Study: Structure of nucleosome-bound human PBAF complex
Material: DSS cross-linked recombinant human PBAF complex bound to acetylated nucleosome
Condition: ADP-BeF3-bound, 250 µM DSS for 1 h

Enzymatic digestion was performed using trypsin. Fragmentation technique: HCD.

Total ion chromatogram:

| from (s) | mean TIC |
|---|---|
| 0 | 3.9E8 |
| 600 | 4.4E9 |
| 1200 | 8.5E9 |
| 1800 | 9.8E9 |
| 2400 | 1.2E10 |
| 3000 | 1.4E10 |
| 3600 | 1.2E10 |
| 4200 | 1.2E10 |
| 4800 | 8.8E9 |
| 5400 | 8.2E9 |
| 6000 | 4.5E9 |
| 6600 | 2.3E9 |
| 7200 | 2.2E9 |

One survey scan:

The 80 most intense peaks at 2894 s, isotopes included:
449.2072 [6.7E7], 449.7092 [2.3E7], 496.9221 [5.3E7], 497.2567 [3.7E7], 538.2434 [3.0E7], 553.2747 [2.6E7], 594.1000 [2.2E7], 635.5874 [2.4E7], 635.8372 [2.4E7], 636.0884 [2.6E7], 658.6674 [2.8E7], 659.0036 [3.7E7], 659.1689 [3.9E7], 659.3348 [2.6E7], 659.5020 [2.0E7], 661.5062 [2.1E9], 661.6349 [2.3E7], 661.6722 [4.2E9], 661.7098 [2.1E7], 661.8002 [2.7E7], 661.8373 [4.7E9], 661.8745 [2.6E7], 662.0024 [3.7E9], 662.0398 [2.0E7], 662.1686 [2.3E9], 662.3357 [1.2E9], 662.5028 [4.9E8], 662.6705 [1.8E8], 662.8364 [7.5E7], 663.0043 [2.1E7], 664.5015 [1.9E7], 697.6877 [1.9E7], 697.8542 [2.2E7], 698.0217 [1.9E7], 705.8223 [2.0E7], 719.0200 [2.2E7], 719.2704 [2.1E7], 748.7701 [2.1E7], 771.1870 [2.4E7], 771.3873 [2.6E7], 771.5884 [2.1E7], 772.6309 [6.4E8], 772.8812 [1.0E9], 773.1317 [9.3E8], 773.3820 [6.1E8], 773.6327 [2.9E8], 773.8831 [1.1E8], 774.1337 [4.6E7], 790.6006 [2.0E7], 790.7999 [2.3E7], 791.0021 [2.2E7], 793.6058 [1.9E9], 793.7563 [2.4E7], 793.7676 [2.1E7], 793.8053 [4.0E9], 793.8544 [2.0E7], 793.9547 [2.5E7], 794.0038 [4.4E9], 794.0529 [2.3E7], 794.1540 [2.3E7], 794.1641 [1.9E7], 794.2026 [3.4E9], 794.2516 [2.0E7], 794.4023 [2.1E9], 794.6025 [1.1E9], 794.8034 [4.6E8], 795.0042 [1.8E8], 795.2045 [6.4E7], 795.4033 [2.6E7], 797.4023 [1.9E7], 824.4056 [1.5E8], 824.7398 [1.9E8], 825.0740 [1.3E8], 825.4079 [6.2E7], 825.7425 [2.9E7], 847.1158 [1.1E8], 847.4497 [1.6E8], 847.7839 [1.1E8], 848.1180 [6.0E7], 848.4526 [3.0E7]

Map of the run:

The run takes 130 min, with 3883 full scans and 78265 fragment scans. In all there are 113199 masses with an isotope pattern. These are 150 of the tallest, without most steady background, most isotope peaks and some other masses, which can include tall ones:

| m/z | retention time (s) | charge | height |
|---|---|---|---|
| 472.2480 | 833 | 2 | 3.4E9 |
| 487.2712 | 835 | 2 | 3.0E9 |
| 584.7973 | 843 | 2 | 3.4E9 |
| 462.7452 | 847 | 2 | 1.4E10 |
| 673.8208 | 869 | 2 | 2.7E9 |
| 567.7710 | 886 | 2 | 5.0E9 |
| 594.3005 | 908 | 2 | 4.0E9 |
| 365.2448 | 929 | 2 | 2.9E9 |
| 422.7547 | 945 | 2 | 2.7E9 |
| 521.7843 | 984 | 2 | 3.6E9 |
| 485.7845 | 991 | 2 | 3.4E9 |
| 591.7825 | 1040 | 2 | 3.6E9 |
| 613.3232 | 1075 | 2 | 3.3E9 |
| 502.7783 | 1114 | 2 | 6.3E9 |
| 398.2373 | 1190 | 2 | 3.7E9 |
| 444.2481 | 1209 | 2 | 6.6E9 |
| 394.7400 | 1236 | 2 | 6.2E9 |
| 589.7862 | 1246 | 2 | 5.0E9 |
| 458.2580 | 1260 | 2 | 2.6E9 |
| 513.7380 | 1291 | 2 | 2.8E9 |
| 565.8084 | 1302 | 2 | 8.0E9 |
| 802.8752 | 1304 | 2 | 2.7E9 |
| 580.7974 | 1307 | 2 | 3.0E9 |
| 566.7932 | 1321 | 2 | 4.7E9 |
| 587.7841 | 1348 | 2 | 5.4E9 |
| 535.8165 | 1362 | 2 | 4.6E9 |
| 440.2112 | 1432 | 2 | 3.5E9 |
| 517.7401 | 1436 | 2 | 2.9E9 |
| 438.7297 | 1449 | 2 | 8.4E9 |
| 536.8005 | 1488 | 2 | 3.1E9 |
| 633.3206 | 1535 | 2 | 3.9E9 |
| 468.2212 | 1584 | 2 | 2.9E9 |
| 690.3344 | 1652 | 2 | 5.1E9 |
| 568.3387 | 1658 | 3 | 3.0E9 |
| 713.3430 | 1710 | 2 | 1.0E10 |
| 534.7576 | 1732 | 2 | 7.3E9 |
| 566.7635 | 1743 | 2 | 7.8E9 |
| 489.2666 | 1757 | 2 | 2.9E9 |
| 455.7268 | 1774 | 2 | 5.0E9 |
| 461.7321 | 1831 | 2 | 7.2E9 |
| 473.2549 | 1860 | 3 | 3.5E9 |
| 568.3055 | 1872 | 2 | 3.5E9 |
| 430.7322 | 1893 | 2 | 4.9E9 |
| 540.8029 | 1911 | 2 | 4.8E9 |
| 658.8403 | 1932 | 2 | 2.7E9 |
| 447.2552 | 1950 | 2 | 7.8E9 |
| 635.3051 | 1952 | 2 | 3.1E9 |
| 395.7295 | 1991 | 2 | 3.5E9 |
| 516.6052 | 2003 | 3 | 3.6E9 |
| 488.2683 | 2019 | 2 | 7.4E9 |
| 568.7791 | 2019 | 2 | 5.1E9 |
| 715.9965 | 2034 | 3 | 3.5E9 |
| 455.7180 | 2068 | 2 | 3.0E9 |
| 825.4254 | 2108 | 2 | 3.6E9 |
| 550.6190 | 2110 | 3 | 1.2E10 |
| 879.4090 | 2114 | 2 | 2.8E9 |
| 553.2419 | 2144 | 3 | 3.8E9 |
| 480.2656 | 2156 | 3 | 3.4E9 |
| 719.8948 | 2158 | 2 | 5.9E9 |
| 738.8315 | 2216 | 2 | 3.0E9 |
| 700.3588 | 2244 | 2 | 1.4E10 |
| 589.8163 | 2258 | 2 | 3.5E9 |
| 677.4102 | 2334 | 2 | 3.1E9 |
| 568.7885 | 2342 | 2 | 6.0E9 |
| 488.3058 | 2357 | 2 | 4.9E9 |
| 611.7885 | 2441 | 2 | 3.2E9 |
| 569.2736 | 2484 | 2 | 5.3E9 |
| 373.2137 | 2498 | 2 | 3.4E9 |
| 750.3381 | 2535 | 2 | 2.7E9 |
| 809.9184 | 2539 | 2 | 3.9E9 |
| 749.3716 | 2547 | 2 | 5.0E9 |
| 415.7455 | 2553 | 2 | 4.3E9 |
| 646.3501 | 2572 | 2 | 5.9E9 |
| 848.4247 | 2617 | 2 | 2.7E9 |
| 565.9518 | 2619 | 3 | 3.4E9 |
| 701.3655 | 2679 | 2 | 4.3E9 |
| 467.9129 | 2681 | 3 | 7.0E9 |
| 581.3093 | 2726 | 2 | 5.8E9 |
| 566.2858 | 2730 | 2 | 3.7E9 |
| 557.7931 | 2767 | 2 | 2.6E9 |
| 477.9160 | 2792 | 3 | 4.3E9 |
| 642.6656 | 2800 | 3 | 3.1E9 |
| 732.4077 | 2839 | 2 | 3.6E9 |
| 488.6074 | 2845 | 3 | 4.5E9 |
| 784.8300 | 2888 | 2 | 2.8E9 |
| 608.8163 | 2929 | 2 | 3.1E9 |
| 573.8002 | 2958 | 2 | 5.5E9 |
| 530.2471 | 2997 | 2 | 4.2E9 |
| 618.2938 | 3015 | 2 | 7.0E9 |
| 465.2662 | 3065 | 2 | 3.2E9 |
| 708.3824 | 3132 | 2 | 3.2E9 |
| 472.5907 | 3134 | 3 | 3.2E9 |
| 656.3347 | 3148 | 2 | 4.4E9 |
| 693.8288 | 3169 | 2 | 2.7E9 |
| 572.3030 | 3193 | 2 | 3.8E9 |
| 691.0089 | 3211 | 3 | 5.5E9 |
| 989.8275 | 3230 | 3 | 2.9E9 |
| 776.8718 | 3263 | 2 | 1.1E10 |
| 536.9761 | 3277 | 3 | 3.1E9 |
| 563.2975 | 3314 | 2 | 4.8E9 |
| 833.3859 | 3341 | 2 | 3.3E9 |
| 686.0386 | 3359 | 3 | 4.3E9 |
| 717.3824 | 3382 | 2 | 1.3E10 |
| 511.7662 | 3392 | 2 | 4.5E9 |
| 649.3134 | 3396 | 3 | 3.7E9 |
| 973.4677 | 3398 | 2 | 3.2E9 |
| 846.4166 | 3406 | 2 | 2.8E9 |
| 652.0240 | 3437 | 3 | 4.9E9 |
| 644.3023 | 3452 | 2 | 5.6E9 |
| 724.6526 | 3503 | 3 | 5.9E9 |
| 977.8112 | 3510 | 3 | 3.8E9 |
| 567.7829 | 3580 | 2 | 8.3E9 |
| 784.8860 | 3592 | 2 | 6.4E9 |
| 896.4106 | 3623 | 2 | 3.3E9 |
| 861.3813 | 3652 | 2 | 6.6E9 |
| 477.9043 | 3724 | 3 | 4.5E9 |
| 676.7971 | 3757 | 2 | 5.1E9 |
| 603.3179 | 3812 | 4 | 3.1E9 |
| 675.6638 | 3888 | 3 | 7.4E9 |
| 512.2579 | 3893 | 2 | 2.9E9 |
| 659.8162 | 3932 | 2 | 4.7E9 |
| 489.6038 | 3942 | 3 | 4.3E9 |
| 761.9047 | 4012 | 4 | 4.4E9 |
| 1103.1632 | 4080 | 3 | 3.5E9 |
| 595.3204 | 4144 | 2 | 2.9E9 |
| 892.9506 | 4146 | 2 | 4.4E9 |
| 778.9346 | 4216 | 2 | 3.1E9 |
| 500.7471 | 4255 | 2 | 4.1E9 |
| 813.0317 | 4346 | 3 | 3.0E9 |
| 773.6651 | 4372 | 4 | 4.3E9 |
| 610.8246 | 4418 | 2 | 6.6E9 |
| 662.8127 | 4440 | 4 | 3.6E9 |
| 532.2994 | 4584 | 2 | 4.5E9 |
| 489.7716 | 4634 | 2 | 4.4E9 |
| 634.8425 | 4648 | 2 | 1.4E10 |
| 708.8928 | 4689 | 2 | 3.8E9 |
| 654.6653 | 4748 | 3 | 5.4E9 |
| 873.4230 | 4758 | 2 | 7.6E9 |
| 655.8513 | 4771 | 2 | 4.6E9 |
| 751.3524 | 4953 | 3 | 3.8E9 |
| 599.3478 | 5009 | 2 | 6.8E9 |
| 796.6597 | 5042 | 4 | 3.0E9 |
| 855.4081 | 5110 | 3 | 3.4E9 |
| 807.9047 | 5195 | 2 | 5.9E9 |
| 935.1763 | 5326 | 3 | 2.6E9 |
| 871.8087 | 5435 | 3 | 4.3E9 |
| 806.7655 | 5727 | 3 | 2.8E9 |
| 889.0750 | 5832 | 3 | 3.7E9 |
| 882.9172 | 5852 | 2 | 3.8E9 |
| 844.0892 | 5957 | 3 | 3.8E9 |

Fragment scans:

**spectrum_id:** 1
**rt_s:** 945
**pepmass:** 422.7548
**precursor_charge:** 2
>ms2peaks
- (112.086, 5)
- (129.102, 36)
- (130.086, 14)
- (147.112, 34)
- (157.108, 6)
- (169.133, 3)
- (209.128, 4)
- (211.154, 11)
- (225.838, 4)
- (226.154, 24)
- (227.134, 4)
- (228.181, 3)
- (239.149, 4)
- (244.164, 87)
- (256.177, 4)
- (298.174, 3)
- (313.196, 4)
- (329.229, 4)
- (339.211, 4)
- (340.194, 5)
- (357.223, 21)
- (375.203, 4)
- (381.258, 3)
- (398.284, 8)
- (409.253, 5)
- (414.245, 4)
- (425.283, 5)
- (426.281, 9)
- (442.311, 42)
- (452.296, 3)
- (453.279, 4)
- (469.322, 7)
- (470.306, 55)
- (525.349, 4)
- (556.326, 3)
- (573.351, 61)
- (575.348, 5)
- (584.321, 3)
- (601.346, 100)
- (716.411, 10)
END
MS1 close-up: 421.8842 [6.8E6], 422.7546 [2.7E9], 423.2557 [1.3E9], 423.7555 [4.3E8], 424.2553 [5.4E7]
Peak annotations: y1 at 147.11, y2 at 244.16, y3 at 375.20, b2 at 256.18, b3 at 357.22, b4 at 470.31, b5 at 601.35, y1-H2O at 129.10, y1-NH3 at 130.09, y2-H2O at 226.15, b2-NH3 at 239.15, b3-H2O at 339.21, b3-NH3 at 340.19, b4-H2O at 452.30, b4-NH3 at 453.28, b5-NH3 at 584.32, a2 at 228.18, a3 at 329.23, a4 at 442.31, a5 at 573.35, precursor-NH3 2+ at 414.25, imm. R-NH3 at 112.09
Proposed sequence: RVTIMPK, near certain, 99%
Source protein: Histone H3.1 (H3C1, P68431) (or a close relative)

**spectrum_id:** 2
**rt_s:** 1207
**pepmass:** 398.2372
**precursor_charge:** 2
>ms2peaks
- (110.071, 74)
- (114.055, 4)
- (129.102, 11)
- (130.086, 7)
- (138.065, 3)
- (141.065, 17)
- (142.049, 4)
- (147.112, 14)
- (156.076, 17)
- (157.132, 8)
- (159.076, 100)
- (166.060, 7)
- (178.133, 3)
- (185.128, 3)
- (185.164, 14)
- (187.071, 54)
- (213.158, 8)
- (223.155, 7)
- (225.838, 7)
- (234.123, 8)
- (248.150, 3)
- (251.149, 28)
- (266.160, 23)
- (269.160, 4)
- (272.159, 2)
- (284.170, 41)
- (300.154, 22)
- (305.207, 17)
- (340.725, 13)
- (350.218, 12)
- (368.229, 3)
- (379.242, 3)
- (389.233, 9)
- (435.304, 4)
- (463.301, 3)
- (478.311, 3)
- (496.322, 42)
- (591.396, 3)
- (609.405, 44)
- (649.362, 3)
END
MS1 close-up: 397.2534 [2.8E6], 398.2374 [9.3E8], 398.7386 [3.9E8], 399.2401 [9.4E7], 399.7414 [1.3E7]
Peak annotations: y1 at 147.11, y2 at 284.17, y4 at 496.32, y5 at 609.41, y5 2+ at 305.21, y6 2+ at 340.73, b2 at 187.07, b3 at 300.15, b6 at 649.36, y1-H2O at 129.10, y1-NH3 at 130.09, y2-H2O at 266.16, y3-H2O at 379.24, y4-H2O at 478.31, a2 at 159.08, a3 at 272.16, precursor-H2O 2+ at 389.23, int(AL-CO) at 157.13, int(AL) at 185.13, int(LV-CO) at 185.16, int(LV) at 213.16, int(LH-CO) at 223.16, int(LH) at 251.15, int(VLH) at 350.22, int(LVLH) at 463.30, imm. H at 110.07
Proposed sequence: DALVLHK, very likely, 95%
Source protein: Protein polybromo-1 (PBRM1, Q86U86)

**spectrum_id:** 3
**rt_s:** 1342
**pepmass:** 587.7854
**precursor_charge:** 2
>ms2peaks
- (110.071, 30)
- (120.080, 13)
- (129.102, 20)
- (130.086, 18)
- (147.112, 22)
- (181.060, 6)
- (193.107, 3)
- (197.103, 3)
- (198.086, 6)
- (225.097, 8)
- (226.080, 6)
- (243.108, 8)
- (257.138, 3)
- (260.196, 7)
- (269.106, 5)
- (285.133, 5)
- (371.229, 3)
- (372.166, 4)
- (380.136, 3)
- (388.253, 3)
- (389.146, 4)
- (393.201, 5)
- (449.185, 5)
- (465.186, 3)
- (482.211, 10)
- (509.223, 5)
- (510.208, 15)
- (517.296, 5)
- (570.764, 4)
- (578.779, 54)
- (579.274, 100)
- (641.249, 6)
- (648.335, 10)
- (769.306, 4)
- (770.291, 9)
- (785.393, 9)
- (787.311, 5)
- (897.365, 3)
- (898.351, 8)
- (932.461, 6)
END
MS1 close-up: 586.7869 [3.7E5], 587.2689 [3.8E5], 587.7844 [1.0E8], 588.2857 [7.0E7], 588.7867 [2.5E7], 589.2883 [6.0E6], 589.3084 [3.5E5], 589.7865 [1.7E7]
Peak annotations: y1 at 147.11, y2 at 260.20, y3 at 388.25, y4 at 517.30, y5 at 648.34, y6 at 785.39, y6 2+ at 393.20, y7 at 932.46, b2 at 243.11, b6 at 787.31, y1-H2O at 129.10, y1-NH3 at 130.09, y3-NH3 at 371.23, b2-H2O at 225.10, b2-NH3 at 226.08, b3-H2O at 372.17, b4-H2O at 509.22, b4-NH3 at 510.21, b5-NH3 at 641.25, b6-H2O at 769.31, b6-NH3 at 770.29, b7-H2O at 897.37, b7-NH3 at 898.35, b7-H2O 2+ at 449.19, precursor-H2O 2+ at 578.78, precursor-NH3 2+ at 579.27, int(FH-CO) at 257.14, int(HM) at 269.11, int(FH) at 285.13, int(MEQ) at 389.15, imm. H at 110.07, imm. F at 120.08
Proposed sequence: QNFHMEQLK, near certain, 99%
Source protein: SWI/SNF complex subunit SMARCC1 (SMARCC1, Q92922)

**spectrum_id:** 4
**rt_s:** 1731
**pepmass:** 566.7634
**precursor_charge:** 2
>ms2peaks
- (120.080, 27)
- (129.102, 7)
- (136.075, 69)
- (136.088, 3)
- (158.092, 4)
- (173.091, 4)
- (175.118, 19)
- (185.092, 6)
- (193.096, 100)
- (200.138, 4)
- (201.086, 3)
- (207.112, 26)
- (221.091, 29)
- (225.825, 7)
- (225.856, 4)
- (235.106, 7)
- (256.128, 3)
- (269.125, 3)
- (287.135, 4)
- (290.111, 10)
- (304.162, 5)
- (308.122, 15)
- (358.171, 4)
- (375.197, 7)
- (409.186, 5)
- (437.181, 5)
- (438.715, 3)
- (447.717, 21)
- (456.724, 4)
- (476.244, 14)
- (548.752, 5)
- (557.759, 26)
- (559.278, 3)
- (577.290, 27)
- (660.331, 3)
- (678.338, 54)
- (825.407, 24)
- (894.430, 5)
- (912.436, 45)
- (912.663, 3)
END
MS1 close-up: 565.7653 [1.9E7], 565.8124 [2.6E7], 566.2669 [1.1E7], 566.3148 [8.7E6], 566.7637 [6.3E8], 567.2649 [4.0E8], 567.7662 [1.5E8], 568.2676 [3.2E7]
Peak annotations: y1 at 175.12, y2 at 304.16, y3 at 375.20, y4 at 476.24, y5 at 577.29, y6 at 678.34, y7 at 825.41, y8 at 912.44, y8 2+ at 456.72, b2 at 221.09, b3 at 308.12, y1-NH3 at 158.09, y2-NH3 at 287.14, y3-NH3 at 358.17, y5-H2O at 559.28, y6-H2O at 660.33, y8-H2O at 894.43, y8-H2O 2+ at 447.72, b3-H2O at 290.11, b4-H2O at 437.18, a2 at 193.10, precursor-H2O 2+ at 557.76, int(TA) at 173.09, int(AE) at 201.09, int(SF-CO) at 207.11, int(SF) at 235.11, imm. F at 120.08, imm. Y at 136.08
Proposed sequence: GYSFTTTAER, near certain, 99%
Source protein: Actin, cytoplasmic 2 (ACTG1, P63261) (or a close relative)

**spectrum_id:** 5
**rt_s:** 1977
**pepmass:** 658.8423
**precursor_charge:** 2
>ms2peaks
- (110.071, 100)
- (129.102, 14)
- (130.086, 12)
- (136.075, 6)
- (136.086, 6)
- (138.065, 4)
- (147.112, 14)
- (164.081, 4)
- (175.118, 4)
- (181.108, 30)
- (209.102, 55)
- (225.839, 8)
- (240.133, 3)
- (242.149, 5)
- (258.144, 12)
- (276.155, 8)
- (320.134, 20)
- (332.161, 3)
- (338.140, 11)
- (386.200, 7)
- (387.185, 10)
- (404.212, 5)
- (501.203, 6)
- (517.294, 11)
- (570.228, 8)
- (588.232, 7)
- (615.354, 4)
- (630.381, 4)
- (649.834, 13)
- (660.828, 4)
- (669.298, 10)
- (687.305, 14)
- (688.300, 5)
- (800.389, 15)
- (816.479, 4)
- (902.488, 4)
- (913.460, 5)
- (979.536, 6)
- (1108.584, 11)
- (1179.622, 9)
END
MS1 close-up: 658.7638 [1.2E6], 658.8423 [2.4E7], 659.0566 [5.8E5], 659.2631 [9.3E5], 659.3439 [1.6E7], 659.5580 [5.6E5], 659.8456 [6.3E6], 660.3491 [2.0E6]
Peak annotations: y1 at 147.11, y2 at 276.16, y3 at 404.21, y4 at 517.29, y5 at 630.38, y7 at 816.48, y8 at 979.54, y9 at 1108.58, y10 at 1179.62, b2 at 209.10, b3 at 338.14, b4 at 501.20, b5 at 588.23, b6 at 687.31, b7 at 800.39, b8 at 913.46, y1-H2O at 129.10, y1-NH3 at 130.09, y2-H2O at 258.14, y3-H2O at 386.20, y3-NH3 at 387.19, b3-H2O at 320.13, b5-H2O at 570.23, b6-H2O at 669.30, a2 at 181.11, precursor-H2O 2+ at 649.83, int(LQ) at 242.15, imm. H at 110.07, imm. Y at 136.08
Proposed sequence: HAEYSVILQEK, near certain, 99%
Source protein: PHD finger protein 10 (PHF10, Q8WUB8)

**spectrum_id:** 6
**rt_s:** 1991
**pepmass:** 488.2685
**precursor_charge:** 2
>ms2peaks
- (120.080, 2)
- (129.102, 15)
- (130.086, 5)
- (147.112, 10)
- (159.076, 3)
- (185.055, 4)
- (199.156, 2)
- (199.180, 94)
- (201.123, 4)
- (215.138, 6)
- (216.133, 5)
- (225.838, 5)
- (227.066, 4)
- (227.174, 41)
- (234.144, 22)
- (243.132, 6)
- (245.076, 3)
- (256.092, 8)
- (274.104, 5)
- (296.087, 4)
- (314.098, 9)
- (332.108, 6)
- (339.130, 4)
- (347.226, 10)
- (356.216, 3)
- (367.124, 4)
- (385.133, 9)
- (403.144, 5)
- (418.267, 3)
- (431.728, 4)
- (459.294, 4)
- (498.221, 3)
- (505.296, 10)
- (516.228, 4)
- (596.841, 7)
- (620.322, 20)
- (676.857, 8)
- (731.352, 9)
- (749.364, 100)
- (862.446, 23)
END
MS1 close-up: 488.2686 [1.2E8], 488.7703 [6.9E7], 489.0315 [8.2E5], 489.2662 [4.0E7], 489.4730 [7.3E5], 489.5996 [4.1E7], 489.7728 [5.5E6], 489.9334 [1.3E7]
Peak annotations: y1 at 147.11, y2 at 234.14, y3 at 347.23, y4 at 418.27, y5 at 505.30, y6 at 620.32, y7 at 749.36, y8 at 862.45, y8 2+ at 431.73, b2 at 227.17, b3 at 356.22, y1-H2O at 129.10, y1-NH3 at 130.09, y2-H2O at 216.13, y4-NH3 2+ at 201.12, y7-H2O at 731.35, a2 at 199.18, int(SA) at 159.08, int(LE-CO) at 215.14, int(ED-H2O) at 227.07, int(LE) at 243.13, int(ED) at 245.08, int(DSA-H2O) at 256.09, int(DSA) at 274.10, int(EDS-H2O) at 314.10, int(EDS) at 332.11, int(EDSA) at 403.14
Proposed sequence: LLEDSALSK, near certain, 99%
Source protein: SWI/SNF-related matrix-associated actin-dependent regulator of chromatin subfamily D member 1 (SMARCD1, Q96GM5)

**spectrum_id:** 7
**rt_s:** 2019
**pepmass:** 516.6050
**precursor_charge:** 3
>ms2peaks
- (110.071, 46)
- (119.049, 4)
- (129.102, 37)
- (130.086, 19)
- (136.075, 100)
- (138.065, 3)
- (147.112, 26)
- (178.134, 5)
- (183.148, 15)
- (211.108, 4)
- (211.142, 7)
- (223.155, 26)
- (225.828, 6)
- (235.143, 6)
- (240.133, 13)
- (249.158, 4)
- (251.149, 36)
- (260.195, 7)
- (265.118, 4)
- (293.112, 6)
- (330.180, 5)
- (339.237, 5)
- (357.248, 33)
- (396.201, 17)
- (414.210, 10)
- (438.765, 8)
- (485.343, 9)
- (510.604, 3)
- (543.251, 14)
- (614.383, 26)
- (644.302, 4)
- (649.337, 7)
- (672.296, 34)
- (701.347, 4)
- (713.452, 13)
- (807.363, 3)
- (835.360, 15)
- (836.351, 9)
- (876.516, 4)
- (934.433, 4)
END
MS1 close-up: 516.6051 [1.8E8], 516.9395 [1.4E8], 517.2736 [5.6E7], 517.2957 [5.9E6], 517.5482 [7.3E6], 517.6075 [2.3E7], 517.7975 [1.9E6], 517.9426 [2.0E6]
Peak annotations: y1 at 147.11, y2 at 260.20, y3 at 357.25, y4 at 485.34, y5 at 614.38, y6 at 713.45, y7 at 876.52, y7 2+ at 438.77, y10 2+ at 649.34, b2 at 251.15, b3 at 414.21, b4 at 543.25, b5 at 672.30, b6 at 835.36, b7 at 934.43, b11 2+ at 701.35, y1-H2O at 129.10, y1-NH3 at 130.09, y3-H2O at 339.24, b3-H2O at 396.20, a2 at 223.16, a5 at 644.30, a6 at 807.36, precursor-H2O 3+ at 510.60, int(PL-CO) at 183.15, int(PL) at 211.14, int(YE-CO) at 265.12, int(YE) at 293.11, imm. H at 110.07, imm. Y at 136.08
Proposed sequence: HLYEEYVEKPLK, near certain, 99%
Source protein: Bromodomain-containing protein 7 (BRD7, Q9NPI1)

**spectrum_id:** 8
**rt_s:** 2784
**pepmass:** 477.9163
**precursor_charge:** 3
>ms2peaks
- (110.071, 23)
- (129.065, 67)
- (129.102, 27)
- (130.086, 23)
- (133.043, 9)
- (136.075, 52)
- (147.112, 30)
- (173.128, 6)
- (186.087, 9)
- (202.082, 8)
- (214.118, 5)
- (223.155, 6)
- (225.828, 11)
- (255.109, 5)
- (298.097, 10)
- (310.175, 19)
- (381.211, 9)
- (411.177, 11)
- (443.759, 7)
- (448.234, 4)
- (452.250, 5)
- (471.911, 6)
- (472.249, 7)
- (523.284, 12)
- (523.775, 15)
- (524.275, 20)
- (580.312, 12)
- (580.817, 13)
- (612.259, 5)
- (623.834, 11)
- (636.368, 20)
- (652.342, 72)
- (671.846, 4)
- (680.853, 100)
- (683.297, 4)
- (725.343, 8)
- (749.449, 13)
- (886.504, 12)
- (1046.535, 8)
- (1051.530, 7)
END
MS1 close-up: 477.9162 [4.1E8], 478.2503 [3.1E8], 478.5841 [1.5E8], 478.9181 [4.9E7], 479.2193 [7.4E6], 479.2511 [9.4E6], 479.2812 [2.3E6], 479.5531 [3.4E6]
Peak annotations: y1 at 147.11, y2 at 310.18, y3 at 381.21, y4 at 452.25, y5 at 523.28, y6 at 636.37, y7 at 749.45, y8 at 886.50, y8 2+ at 443.76, y9 at 1046.54, y9 2+ at 523.78, y10 2+ at 580.31, y11 2+ at 623.83, y12 2+ at 652.34, y13 2+ at 680.85, b2 at 129.07, b3 at 186.09, b7 at 683.30, b11 at 1051.53, y1-H2O at 129.10, y1-NH3 at 130.09, y13-H2O 2+ at 671.85, b4-H2O at 255.11, precursor-H2O 3+ at 471.91, int(GGS) at 202.08, int(AAA) at 214.12, int(C(cam)H) at 298.10, int(LC(cam)H) at 411.18, imm. H at 110.07, imm. C(cam) at 133.04, imm. Y at 136.08, precursor-H2O 3+ isotope at 472.25, y10 2+ isotope at 580.82
Proposed sequence: AGGSLC(cam)HILAAAYK, near certain, 99%
Source protein: SWI/SNF complex subunit SMARCC2 (SMARCC2, Q8TAQ2)

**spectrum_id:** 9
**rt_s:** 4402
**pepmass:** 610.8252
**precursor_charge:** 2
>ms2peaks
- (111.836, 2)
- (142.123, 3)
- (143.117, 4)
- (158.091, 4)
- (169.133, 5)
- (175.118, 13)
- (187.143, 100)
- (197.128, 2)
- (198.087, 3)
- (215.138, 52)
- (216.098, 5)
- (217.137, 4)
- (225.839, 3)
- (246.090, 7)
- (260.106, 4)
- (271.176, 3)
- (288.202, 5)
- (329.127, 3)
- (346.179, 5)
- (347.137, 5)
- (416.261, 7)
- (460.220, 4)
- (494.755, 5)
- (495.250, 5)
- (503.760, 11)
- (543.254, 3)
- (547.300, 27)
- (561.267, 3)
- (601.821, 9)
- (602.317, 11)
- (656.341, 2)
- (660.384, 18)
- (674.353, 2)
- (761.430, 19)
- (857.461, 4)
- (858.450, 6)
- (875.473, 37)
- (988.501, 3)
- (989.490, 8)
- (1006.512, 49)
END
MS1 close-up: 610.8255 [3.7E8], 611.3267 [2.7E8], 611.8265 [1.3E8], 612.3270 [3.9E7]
Peak annotations: y1 at 175.12, y2 at 288.20, y3 at 416.26, y4 at 547.30, y5 at 660.38, y6 at 761.43, y7 at 875.47, y8 at 1006.51, y8 2+ at 503.76, b2 at 215.14, b3 at 346.18, b4 at 460.22, b5 at 561.27, b6 at 674.35, y1-NH3 at 158.09, y2-NH3 at 271.18, y7-H2O at 857.46, y7-NH3 at 858.45, y8-H2O at 988.50, y8-NH3 at 989.49, y8-H2O 2+ at 494.76, y8-NH3 2+ at 495.25, b2-H2O at 197.13, b5-H2O at 543.25, b6-H2O at 656.34, a2 at 187.14, precursor-H2O 2+ at 601.82, precursor-NH3 2+ at 602.32, int(NT-H2O) at 198.09, int(NT) at 216.10, int(MN) at 246.09, int(MQ) at 260.11, int(MNT-H2O) at 329.13, int(MNT) at 347.14
Proposed sequence: TLMNTIMQLR, near certain, 99%
Source protein: SWI/SNF-related matrix-associated actin-dependent regulator of chromatin subfamily A member 4 (SMARCA4, P51532) (or a close relative)

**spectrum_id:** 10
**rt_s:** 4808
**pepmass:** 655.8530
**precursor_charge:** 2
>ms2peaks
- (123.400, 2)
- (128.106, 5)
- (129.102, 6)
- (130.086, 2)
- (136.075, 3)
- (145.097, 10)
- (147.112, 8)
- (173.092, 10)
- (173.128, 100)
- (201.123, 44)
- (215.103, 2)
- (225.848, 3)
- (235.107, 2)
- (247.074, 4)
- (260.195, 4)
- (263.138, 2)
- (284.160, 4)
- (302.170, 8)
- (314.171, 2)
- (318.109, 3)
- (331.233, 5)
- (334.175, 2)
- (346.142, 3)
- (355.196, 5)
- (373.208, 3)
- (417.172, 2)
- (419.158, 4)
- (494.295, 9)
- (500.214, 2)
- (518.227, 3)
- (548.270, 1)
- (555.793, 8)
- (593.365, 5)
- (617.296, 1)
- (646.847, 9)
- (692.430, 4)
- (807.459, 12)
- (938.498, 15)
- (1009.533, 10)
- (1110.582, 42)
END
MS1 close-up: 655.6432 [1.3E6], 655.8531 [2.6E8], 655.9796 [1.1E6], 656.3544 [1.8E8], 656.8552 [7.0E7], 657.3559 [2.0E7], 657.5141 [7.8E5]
Peak annotations: y1 at 147.11, y2 at 260.20, y3 at 331.23, y4 at 494.30, y5 at 593.37, y6 at 692.43, y7 at 807.46, y8 at 938.50, y9 at 1009.53, y10 at 1110.58, y10 2+ at 555.79, b2 at 201.12, b3 at 302.17, b4 at 373.21, y1-H2O at 129.10, y1-NH3 at 130.09, b3-H2O at 284.16, b4-H2O at 355.20, a2 at 173.13, precursor-H2O 2+ at 646.85, int(TA-CO) at 145.10, int(TA) at 173.09, int(DV) at 215.10, int(YA) at 235.11, int(MD) at 247.07, int(VY) at 263.14, int(DVV) at 314.17, int(AMD) at 318.11, int(VYA) at 334.18, int(MDV) at 346.14, int(TAMD) at 419.16, imm. Y at 136.08
Proposed sequence: TVTAMDVVYALK, near certain, 99%
Source protein: Histone H4 (H4C1, P62805)

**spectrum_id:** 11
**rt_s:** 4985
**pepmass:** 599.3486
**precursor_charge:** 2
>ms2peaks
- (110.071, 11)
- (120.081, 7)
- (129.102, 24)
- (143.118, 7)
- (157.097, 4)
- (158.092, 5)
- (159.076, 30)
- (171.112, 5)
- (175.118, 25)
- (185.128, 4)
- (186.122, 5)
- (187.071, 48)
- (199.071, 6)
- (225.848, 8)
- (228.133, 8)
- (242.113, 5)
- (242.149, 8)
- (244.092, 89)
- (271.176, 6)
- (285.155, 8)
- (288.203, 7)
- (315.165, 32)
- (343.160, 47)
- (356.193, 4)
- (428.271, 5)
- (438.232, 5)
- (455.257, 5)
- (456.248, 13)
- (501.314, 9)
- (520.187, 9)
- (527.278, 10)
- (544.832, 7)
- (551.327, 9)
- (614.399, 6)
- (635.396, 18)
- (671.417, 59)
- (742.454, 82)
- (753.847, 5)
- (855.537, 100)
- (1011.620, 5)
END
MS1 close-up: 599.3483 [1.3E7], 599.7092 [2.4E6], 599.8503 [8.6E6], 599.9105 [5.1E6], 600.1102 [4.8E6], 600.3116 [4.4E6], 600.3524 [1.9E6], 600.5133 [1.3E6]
Peak annotations: y1 at 175.12, y2 at 288.20, y4 at 501.31, y5 at 614.40, y6 at 671.42, y7 at 742.45, y8 at 855.54, y8 2+ at 428.27, y10 at 1011.62, b2 at 187.07, b3 at 244.09, b4 at 343.16, b5 at 456.25, b6 at 527.28, y1-NH3 at 158.09, y2-NH3 at 271.18, b5-H2O at 438.23, a2 at 159.08, a4 at 315.17, int(GV-CO) at 129.10, int(GL-CO) at 143.12, int(GV) at 157.10, int(GL) at 171.11, int(IA) at 185.13, int(LN) at 228.13, int(IAG) at 242.15, int(GLN) at 285.16, int(AGLN) at 356.19
Proposed sequence: DAGVIAGLNVLR, near certain, 99%
Source protein: Heat shock 70 kDa protein 1A (HSPA1A, P0DMV8) (or a close relative)

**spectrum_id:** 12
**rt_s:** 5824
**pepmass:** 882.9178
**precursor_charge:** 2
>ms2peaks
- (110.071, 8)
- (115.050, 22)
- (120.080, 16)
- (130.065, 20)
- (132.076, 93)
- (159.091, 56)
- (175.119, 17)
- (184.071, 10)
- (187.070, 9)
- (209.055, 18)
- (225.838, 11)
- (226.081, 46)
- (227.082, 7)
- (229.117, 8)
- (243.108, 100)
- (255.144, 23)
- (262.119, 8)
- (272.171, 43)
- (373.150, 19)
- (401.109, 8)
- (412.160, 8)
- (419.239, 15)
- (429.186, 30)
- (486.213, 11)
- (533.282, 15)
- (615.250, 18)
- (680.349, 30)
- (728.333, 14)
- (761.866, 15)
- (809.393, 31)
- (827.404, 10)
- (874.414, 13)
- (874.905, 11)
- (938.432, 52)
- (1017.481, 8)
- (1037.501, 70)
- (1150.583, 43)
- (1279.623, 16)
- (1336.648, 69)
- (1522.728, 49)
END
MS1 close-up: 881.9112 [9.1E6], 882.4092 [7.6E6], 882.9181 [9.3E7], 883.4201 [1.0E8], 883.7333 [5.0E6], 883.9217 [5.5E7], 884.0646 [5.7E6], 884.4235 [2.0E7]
Peak annotations: y1 at 175.12, y2 at 272.17, y3 at 419.24, y4 at 533.28, y5 at 680.35, y6 at 809.39, y7 at 938.43, y8 at 1037.50, y9 at 1150.58, y10 at 1279.62, y11 at 1336.65, y12 at 1522.73, y12 2+ at 761.87, b2 at 243.11, b3 at 429.19, b4 at 486.21, b5 at 615.25, b6 at 728.33, b7 at 827.40, y2-NH3 at 255.14, b2-NH3 at 226.08, b3-NH3 at 412.16, int(GE) at 187.07, int(VE) at 229.12, int(FN) at 262.12, int(WGE) at 373.15, imm. F at 120.08, imm. W at 159.09
Proposed sequence: NQWGEIVEEFNFPR, near certain, 99%
Source protein: AT-rich interactive domain-containing protein 2 (ARID2, Q68CP9)

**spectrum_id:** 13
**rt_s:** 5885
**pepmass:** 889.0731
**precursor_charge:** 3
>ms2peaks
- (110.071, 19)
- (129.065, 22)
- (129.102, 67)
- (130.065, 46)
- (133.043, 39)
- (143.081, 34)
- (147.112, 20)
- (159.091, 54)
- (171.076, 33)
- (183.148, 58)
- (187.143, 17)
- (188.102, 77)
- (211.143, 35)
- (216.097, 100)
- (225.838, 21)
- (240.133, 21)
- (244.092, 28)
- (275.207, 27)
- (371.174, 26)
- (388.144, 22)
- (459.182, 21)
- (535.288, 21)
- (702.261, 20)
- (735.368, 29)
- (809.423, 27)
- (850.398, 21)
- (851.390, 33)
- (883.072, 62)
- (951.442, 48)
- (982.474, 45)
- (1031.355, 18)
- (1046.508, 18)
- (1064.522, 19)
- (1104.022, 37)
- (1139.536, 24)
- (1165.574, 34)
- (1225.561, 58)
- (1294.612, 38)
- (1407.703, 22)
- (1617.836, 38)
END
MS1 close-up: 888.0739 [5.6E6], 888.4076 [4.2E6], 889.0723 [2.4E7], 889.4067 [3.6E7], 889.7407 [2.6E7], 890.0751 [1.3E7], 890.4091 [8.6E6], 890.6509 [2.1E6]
Peak annotations: y1 at 147.11, y2 at 275.21, y4 at 535.29, y6 at 735.37, y7 at 850.40, y8 at 951.44, y9 at 1064.52, y10 at 1165.57, y11 at 1294.61, y12 at 1407.70, y14 at 1617.84, y14 2+ at 809.42, y16 2+ at 982.47, y17 2+ at 1046.51, y18 2+ at 1104.02, y19 2+ at 1139.54, y21 2+ at 1225.56, b2 at 216.10, b4 at 388.14, b5 at 459.18, b7 at 702.26, y1-H2O at 129.10, b9-NH3 at 1031.36, a2 at 188.10, precursor-H2O 3+ at 883.07, int(PL-CO) at 183.15, int(PL) at 211.14, int(DQ) at 244.09, int(C(cam)PL) at 371.17, imm. C(cam) at 133.04, imm. W at 159.09
Proposed sequence: NTGDADQWC(cam)PLLETLTDAEMEKK, near certain, 99%
Source protein: SWI/SNF-related matrix-associated actin-dependent regulator of chromatin subfamily B member 1 (SMARCB1, Q12824)

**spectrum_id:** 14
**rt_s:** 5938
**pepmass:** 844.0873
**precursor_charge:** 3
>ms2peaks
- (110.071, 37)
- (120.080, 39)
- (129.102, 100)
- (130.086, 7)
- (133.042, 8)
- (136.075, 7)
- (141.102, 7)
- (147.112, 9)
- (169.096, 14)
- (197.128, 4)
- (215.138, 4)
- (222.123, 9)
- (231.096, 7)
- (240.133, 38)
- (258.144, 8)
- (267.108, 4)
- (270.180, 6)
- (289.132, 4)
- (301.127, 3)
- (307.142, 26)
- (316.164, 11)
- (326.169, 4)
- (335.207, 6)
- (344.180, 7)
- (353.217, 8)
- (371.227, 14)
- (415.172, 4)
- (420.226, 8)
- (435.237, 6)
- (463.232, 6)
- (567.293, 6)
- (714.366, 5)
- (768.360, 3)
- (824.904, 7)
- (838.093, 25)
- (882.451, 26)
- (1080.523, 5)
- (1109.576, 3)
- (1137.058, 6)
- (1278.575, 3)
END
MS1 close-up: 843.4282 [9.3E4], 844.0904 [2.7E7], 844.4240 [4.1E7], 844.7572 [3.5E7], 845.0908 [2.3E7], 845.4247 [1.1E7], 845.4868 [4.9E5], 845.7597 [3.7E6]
Peak annotations: y1 at 147.11, y2 at 307.14, y3 at 420.23, y4 at 567.29, y5 at 714.37, y7 at 882.45, y9 at 1109.58, y17 2+ at 1080.52, y18 2+ at 1137.06, b2 at 258.14, b3 at 371.23, b12 2+ at 768.36, b13 2+ at 824.90, y1-H2O at 129.10, y1-NH3 at 130.09, y2-H2O at 289.13, b2-H2O at 240.13, b3-H2O at 353.22, int(PA-CO) at 141.10, int(PA) at 169.10, int(LT-H2O) at 197.13, int(LT) at 215.14, int(TE) at 231.10, int(EH) at 267.11, int(HY) at 301.13, int(PAF) at 316.16, int(LTE-H2O) at 326.17, int(LTE) at 344.18, int(HYN) at 415.17, int(PAFF) at 463.23, imm. H at 110.07, imm. F at 120.08, imm. C(cam) at 133.04, imm. Y at 136.08
Proposed sequence: EKLTELMFEHYNIPAFFLC(cam)K, near certain, 99%
Source protein: Actin-like protein 6A (ACTL6A, O96019)

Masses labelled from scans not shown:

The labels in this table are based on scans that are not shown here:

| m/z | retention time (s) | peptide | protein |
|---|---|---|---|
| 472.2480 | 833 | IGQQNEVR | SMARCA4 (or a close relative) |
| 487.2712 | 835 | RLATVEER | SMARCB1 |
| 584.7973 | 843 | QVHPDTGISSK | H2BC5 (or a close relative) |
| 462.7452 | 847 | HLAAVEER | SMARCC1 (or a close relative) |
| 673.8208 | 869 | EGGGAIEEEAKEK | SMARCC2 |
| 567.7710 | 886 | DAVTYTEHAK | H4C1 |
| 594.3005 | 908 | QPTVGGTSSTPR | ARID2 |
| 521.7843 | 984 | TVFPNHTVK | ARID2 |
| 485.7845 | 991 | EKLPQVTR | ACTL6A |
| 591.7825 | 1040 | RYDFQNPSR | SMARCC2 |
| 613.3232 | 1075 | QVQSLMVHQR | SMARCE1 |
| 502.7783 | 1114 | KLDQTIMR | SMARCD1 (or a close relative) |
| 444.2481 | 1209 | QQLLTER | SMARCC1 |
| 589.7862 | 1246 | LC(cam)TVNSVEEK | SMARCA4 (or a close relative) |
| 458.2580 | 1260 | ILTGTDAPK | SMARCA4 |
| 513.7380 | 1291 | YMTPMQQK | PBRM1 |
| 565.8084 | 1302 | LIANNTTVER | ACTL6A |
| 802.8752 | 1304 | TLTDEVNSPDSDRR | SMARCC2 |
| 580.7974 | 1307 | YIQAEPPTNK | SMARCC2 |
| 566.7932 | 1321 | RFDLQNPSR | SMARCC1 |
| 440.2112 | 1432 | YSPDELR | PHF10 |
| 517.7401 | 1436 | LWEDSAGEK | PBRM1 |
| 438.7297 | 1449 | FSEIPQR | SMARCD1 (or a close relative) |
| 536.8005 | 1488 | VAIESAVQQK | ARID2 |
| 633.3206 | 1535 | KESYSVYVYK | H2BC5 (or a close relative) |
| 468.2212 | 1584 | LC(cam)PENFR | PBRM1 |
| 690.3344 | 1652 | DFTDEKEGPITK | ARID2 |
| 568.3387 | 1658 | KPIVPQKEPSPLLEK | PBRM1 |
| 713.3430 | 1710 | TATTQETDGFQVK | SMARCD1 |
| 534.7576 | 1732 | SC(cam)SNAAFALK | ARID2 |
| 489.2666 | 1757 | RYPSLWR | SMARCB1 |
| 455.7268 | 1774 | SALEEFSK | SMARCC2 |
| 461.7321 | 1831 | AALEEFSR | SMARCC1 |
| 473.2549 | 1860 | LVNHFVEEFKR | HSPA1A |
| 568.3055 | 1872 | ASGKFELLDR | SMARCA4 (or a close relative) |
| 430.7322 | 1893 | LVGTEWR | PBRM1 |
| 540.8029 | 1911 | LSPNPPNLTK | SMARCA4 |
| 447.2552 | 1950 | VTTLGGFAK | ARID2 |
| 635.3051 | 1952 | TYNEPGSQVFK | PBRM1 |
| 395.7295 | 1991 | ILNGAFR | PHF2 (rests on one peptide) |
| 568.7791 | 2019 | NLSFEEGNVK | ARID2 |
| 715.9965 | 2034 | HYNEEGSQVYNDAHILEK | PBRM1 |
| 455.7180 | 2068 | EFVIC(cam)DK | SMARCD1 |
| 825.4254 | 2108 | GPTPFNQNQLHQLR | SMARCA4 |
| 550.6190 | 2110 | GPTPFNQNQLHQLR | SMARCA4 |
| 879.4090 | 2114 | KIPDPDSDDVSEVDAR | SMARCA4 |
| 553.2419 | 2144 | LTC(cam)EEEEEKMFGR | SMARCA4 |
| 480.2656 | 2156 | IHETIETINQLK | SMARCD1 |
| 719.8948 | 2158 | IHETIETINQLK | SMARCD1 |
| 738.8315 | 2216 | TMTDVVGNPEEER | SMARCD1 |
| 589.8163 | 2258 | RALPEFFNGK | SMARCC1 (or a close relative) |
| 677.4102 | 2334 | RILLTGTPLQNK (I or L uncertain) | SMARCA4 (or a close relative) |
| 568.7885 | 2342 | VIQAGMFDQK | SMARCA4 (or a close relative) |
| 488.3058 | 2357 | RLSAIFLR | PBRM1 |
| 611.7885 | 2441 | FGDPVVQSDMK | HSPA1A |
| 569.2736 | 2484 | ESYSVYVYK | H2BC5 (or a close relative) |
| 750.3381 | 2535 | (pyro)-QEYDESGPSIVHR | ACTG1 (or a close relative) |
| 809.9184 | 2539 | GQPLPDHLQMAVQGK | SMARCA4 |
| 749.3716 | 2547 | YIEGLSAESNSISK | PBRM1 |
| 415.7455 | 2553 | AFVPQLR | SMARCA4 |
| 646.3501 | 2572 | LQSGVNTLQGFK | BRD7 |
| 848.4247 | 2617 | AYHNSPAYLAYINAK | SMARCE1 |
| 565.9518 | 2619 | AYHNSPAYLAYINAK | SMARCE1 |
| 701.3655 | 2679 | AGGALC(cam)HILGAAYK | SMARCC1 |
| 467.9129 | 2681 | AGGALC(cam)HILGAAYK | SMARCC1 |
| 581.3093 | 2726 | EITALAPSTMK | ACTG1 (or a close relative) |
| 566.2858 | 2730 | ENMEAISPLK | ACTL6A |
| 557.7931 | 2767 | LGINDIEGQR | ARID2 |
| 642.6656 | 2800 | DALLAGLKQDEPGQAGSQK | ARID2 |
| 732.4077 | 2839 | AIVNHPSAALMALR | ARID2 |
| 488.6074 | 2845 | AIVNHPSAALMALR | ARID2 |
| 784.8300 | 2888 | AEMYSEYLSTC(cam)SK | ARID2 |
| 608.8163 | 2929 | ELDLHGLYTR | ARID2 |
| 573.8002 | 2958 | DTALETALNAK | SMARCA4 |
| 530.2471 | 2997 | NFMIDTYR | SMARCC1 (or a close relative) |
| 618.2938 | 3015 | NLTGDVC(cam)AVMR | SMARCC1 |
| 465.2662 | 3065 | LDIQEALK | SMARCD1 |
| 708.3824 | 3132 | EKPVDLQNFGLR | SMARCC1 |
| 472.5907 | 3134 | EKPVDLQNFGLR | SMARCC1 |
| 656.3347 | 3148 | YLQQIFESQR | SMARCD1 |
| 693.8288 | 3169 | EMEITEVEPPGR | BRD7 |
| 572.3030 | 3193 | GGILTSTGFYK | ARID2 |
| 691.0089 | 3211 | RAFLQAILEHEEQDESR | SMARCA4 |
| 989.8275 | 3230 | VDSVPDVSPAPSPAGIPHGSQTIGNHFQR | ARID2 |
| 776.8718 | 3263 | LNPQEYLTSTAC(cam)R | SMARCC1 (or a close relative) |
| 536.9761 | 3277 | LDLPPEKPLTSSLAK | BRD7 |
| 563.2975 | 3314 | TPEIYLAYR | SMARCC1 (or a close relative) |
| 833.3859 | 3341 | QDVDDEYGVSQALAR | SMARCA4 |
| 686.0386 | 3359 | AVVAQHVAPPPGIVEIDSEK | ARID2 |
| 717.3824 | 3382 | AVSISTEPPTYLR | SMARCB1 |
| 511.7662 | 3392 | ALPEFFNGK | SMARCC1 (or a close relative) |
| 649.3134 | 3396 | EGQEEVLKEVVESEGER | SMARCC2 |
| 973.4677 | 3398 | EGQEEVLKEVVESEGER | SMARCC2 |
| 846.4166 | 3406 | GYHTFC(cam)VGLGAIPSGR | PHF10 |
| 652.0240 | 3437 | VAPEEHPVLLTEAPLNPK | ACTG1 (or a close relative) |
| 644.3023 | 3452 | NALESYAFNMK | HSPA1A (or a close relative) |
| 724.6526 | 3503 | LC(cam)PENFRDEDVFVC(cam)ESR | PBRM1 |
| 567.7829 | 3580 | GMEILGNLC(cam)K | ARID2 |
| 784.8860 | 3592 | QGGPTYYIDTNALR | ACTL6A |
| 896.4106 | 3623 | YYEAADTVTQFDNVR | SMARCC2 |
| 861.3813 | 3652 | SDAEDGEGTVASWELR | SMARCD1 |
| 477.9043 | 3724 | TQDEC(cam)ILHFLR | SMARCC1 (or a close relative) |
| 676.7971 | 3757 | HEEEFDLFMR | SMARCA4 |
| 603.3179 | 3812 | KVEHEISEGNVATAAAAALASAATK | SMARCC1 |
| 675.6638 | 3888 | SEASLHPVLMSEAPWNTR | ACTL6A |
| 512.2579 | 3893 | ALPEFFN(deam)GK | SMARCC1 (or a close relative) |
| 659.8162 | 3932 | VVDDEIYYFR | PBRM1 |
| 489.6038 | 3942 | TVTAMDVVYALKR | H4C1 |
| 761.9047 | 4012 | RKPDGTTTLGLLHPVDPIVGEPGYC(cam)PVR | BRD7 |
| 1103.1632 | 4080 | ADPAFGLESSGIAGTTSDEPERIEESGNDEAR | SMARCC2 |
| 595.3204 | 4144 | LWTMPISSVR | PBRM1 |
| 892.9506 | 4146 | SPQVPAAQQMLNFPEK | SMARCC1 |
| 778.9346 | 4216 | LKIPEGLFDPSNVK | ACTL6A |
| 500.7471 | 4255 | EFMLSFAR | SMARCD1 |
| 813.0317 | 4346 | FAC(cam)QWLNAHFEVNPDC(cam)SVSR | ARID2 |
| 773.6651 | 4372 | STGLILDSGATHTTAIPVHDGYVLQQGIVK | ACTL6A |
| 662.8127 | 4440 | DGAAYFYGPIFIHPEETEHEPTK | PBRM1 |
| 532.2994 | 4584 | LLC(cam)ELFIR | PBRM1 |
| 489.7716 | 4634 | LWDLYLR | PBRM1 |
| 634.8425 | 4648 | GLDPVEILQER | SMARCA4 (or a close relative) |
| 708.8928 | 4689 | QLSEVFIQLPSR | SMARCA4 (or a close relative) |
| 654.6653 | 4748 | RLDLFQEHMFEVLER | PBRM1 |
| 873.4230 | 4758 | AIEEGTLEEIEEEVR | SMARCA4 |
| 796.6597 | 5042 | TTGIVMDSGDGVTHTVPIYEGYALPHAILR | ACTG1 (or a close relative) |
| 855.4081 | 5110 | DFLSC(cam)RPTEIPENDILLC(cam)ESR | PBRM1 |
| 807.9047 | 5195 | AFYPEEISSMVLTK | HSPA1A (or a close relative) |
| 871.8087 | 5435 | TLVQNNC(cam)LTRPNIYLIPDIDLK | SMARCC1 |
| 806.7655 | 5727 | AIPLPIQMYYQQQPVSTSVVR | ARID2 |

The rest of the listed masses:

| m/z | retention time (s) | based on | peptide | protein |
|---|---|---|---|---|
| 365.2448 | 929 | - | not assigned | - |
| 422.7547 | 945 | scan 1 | RVTIMPK | H3C1 (or a close relative) |
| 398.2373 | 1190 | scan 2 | DALVLHK | PBRM1 |
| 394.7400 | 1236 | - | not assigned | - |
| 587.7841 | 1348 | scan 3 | QNFHMEQLK | SMARCC1 |
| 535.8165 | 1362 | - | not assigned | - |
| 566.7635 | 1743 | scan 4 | GYSFTTTAER | ACTG1 (or a close relative) |
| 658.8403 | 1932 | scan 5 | HAEYSVILQEK | PHF10 |
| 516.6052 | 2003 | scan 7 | HLYEEYVEKPLK | BRD7 |
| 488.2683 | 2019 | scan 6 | LLEDSALSK | SMARCD1 |
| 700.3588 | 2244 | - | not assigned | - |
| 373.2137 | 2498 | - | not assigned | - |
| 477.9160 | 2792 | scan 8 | AGGSLC(cam)HILAAAYK | SMARCC2 |
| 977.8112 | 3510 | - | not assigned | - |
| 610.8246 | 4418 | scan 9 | TLMNTIMQLR | SMARCA4 (or a close relative) |
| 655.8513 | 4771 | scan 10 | TVTAMDVVYALK | H4C1 |
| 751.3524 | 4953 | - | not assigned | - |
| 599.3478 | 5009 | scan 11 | DAGVIAGLNVLR | HSPA1A (or a close relative) |
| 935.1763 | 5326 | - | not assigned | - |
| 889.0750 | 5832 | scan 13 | NTGDADQWC(cam)PLLETLTDAEMEKK | SMARCB1 |
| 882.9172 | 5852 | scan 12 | NQWGEIVEEFNFPR | ARID2 |
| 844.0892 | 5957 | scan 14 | EKLTELMFEHYNIPAFFLC(cam)K | ACTL6A |

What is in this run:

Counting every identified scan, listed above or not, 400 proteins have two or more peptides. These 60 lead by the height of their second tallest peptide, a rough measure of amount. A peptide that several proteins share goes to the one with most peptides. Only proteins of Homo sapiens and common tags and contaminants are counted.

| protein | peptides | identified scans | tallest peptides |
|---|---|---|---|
| SWI/SNF-related matrix-associated actin-dependent regulator of chromatin subfamily A member 4 (SMARCA4, P51532) | 340 | 1735 | 1.4E10 1.2E10 9.5E9 |
| SWI/SNF complex subunit SMARCC1 (SMARCC1, Q92922) | 301 | 1662 | 1.4E10 1.1E10 7.2E9 |
| SWI/SNF-related matrix-associated actin-dependent regulator of chromatin subfamily D member 1 (SMARCD1, Q96GM5) | 201 | 981 | 1.1E10 1.0E10 8.4E9 |
| AT-rich interactive domain-containing protein 2 (ARID2, Q68CP9) | 417 | 1654 | 8.3E9 7.8E9 7.3E9 |
| Actin-like protein 6A (ACTL6A, O96019) | 130 | 639 | 8.0E9 7.4E9 6.4E9 |
| Heat shock 70 kDa protein 1A (HSPA1A, P0DMV8) | 134 | 604 | 6.8E9 6.0E9 5.9E9 |
| Bromodomain-containing protein 7 (BRD7, Q9NPI1) | 196 | 898 | 7.5E9 5.9E9 4.4E9 |
| Actin, cytoplasmic 2 (ACTG1, P63261) | 109 | 492 | 7.8E9 5.8E9 4.9E9 |
| Protein polybromo-1 (PBRM1, Q86U86) | 386 | 2099 | 5.9E9 5.4E9 5.0E9 |
| Histone H2B type 1-D (H2BC5, P58876) (or a close relative) | 20 | 186 | 9.8E9 5.3E9 3.9E9 |
| Histone H4 (H4C1, P62805) | 36 | 193 | 5.0E9 4.6E9 4.3E9 |
| SWI/SNF complex subunit SMARCC2 (SMARCC2, Q8TAQ2) | 197 | 908 | 5.0E9 4.3E9 3.7E9 |
| SWI/SNF-related matrix-associated actin-dependent regulator of chromatin subfamily B member 1 (SMARCB1, Q12824) | 97 | 597 | 1.3E10 3.7E9 3.0E9 |
| PHD finger protein 10 (PHF10, Q8WUB8) | 108 | 370 | 4.4E9 3.5E9 2.8E9 |
| Importin subunit alpha-1 (KPNA2, P52292) | 33 | 189 | 3.7E9 3.5E9 2.7E9 |
| SWI/SNF-related matrix-associated actin-dependent regulator of chromatin subfamily E member 1 (SMARCE1, Q969G3) | 116 | 504 | 3.4E9 3.3E9 2.4E9 |
| Histone H2A type 1-B/E (H2AC4, P04908) (or a close relative) | 31 | 175 | 1.7E10 2.4E9 1.7E9 |
| B-cell CLL/lymphoma 7 protein family member A (BCL7A, Q4VC05) | 36 | 152 | 3.2E9 2.3E9 1.2E9 |
| Tubulin beta chain (TUBB, P07437) | 70 | 294 | 2.3E9 2.1E9 2.0E9 |
| Tubulin alpha-1B chain (TUBA1B, P68363) (or a close relative) | 90 | 301 | 1.8E9 1.8E9 1.6E9 |
| RuvB-like 2 (RUVBL2, Q9Y230) | 50 | 129 | 1.9E9 1.6E9 1.3E9 |
| RuvB-like 1 (RUVBL1, Q9Y265) | 54 | 140 | 1.6E9 1.4E9 1.1E9 |
| Importin subunit alpha-5 (KPNA1, P52294) | 54 | 131 | 1.9E9 1.2E9 8.6E8 |
| Transcriptional adapter 2-beta (TADA2B, Q86TJ2) | 38 | 106 | 1.5E9 1.1E9 8.6E8 |
| Keratin, type II cytoskeletal 1 (KRT1, P04264), a common contaminant | 64 | 117 | 1.1E9 1.0E9 9.2E8 |
| Importin subunit beta-1 (KPNB1, Q14974) | 95 | 274 | 1.9E9 9.9E8 7.9E8 |
| Keratin, type I cytoskeletal 10 (KRT10, P13645), a common contaminant | 53 | 98 | 9.8E8 8.8E8 7.9E8 |
| Histone H3.1 (H3C1, P68431) | 31 | 74 | 2.7E9 8.0E8 1.7E8 |
| Histone acetyltransferase KAT2A (KAT2A, Q92830) | 77 | 162 | 9.3E8 7.7E8 5.3E8 |
| Heat shock cognate 71 kDa protein (HSPA8, P11142) | 38 | 105 | 7.1E8 6.8E8 4.9E8 |
| SAGA-associated factor 29 (SGF29, Q96ES7) | 33 | 99 | 1.1E9 5.6E8 4.0E8 |
| SWI/SNF-related matrix-associated actin-dependent regulator of chromatin subfamily D member 2 (SMARCD2, Q92925) | 42 | 74 | 5.7E8 5.0E8 4.7E8 |
| Chromatin-remodeling ATPase INO80 (INO80, Q9ULG1) | 111 | 238 | 5.3E8 4.8E8 3.2E8 |
| Heat shock protein HSP 90-beta (HSP90AB1, P08238) | 48 | 74 | 5.3E8 4.7E8 2.8E8 |
| Actin-related protein 5 (ACTR5, Q9H9F9) | 37 | 56 | 6.1E8 4.6E8 3.5E8 |
| Actin-related protein 8 (ACTR8, Q9H981) | 55 | 114 | 6.6E8 4.5E8 4.0E8 |
| Importin subunit alpha-3 (KPNA4, O00629) | 47 | 105 | 8.8E8 4.4E8 3.6E8 |
| Transcriptional adapter 3 (TADA3, O75528) | 34 | 87 | 5.4E8 3.8E8 3.3E8 |
| Trypsin (P00761, Sus scrofa), a common contaminant | 12 | 38 | 3.2E9 3.8E8 1.4E8 |
| Ubiquitin carboxyl-terminal hydrolase isozyme L5 (UCHL5, Q9Y5K5) | 27 | 69 | 4.5E8 3.6E8 2.7E8 |
| Keratin, type II cytoskeletal 2 epidermal (KRT2, P35908), a common contaminant | 51 | 72 | 3.5E8 3.3E8 3.2E8 |
| INO80 complex subunit E (INO80E, Q8NBZ0) | 12 | 21 | 4.0E8 3.1E8 6.0E7 |
| Keratin, type I cytoskeletal 9 (KRT9, P35527), a common contaminant | 35 | 64 | 5.4E8 3.0E8 2.9E8 |
| Nuclear factor related to kappa-B-binding protein (NFRKB, Q6P4R8) | 30 | 49 | 2.9E8 2.5E8 2.4E8 |
| Importin subunit alpha-4 (KPNA3, O00505) | 19 | 29 | 4.1E8 2.4E8 1.9E8 |
| TCF3 fusion partner (TFPT, P0C1Z6) | 11 | 18 | 4.0E8 2.3E8 1.7E8 |
| Histone acetyltransferase p300 (EP300, Q09472) | 103 | 137 | 3.1E8 2.2E8 2.1E8 |
| INO80 complex subunit B (INO80B, Q9C086) | 19 | 34 | 3.0E8 2.2E8 1.9E8 |
| Tubulin beta-2B chain (TUBB2B, Q9BVA1) | 8 | 12 | 2.6E8 2.2E8 6.1E7 |
| E3 ubiquitin-protein ligase CHIP (STUB1, Q9UNE7) | 24 | 38 | 2.7E8 2.0E8 1.8E8 |
| INO80 complex subunit C (INO80C, Q6PI98) | 18 | 31 | 2.2E8 1.8E8 1.7E8 |
| Microspherule protein 1 (MCRS1, Q96EZ8) | 21 | 30 | 3.6E8 1.7E8 1.7E8 |
| Importin subunit alpha-7 (KPNA6, O60684) | 28 | 47 | 2.0E8 1.5E8 1.3E8 |
| Heat shock protein HSP 90-alpha (HSP90AA1, P07900) | 27 | 33 | 1.7E8 1.3E8 1.1E8 |
| Tubulin beta-4B chain (TUBB4B, P68371) | 5 | 14 | 4.1E8 1.3E8 1.1E8 |
| Endoplasmic reticulum chaperone BiP (HSPA5, P11021) | 33 | 45 | 2.3E8 1.2E8 9.6E7 |
| BAG family molecular chaperone regulator 2 (BAG2, O95816) | 12 | 21 | 1.9E8 1.2E8 1.1E8 |
| Heat shock 70 kDa protein 4 (HSPA4, P34932) | 47 | 51 | 1.3E8 1.1E8 7.5E7 |
| INO80 complex subunit D (INO80D, Q53TQ3) | 18 | 26 | 1.9E8 1.1E8 7.6E7 |
| Ubiquitin-ribosomal protein eL40 fusion protein (UBA52, P62987) (or a close relative) | 3 | 6 | 1.1E8 9.7E7 1.1E7 |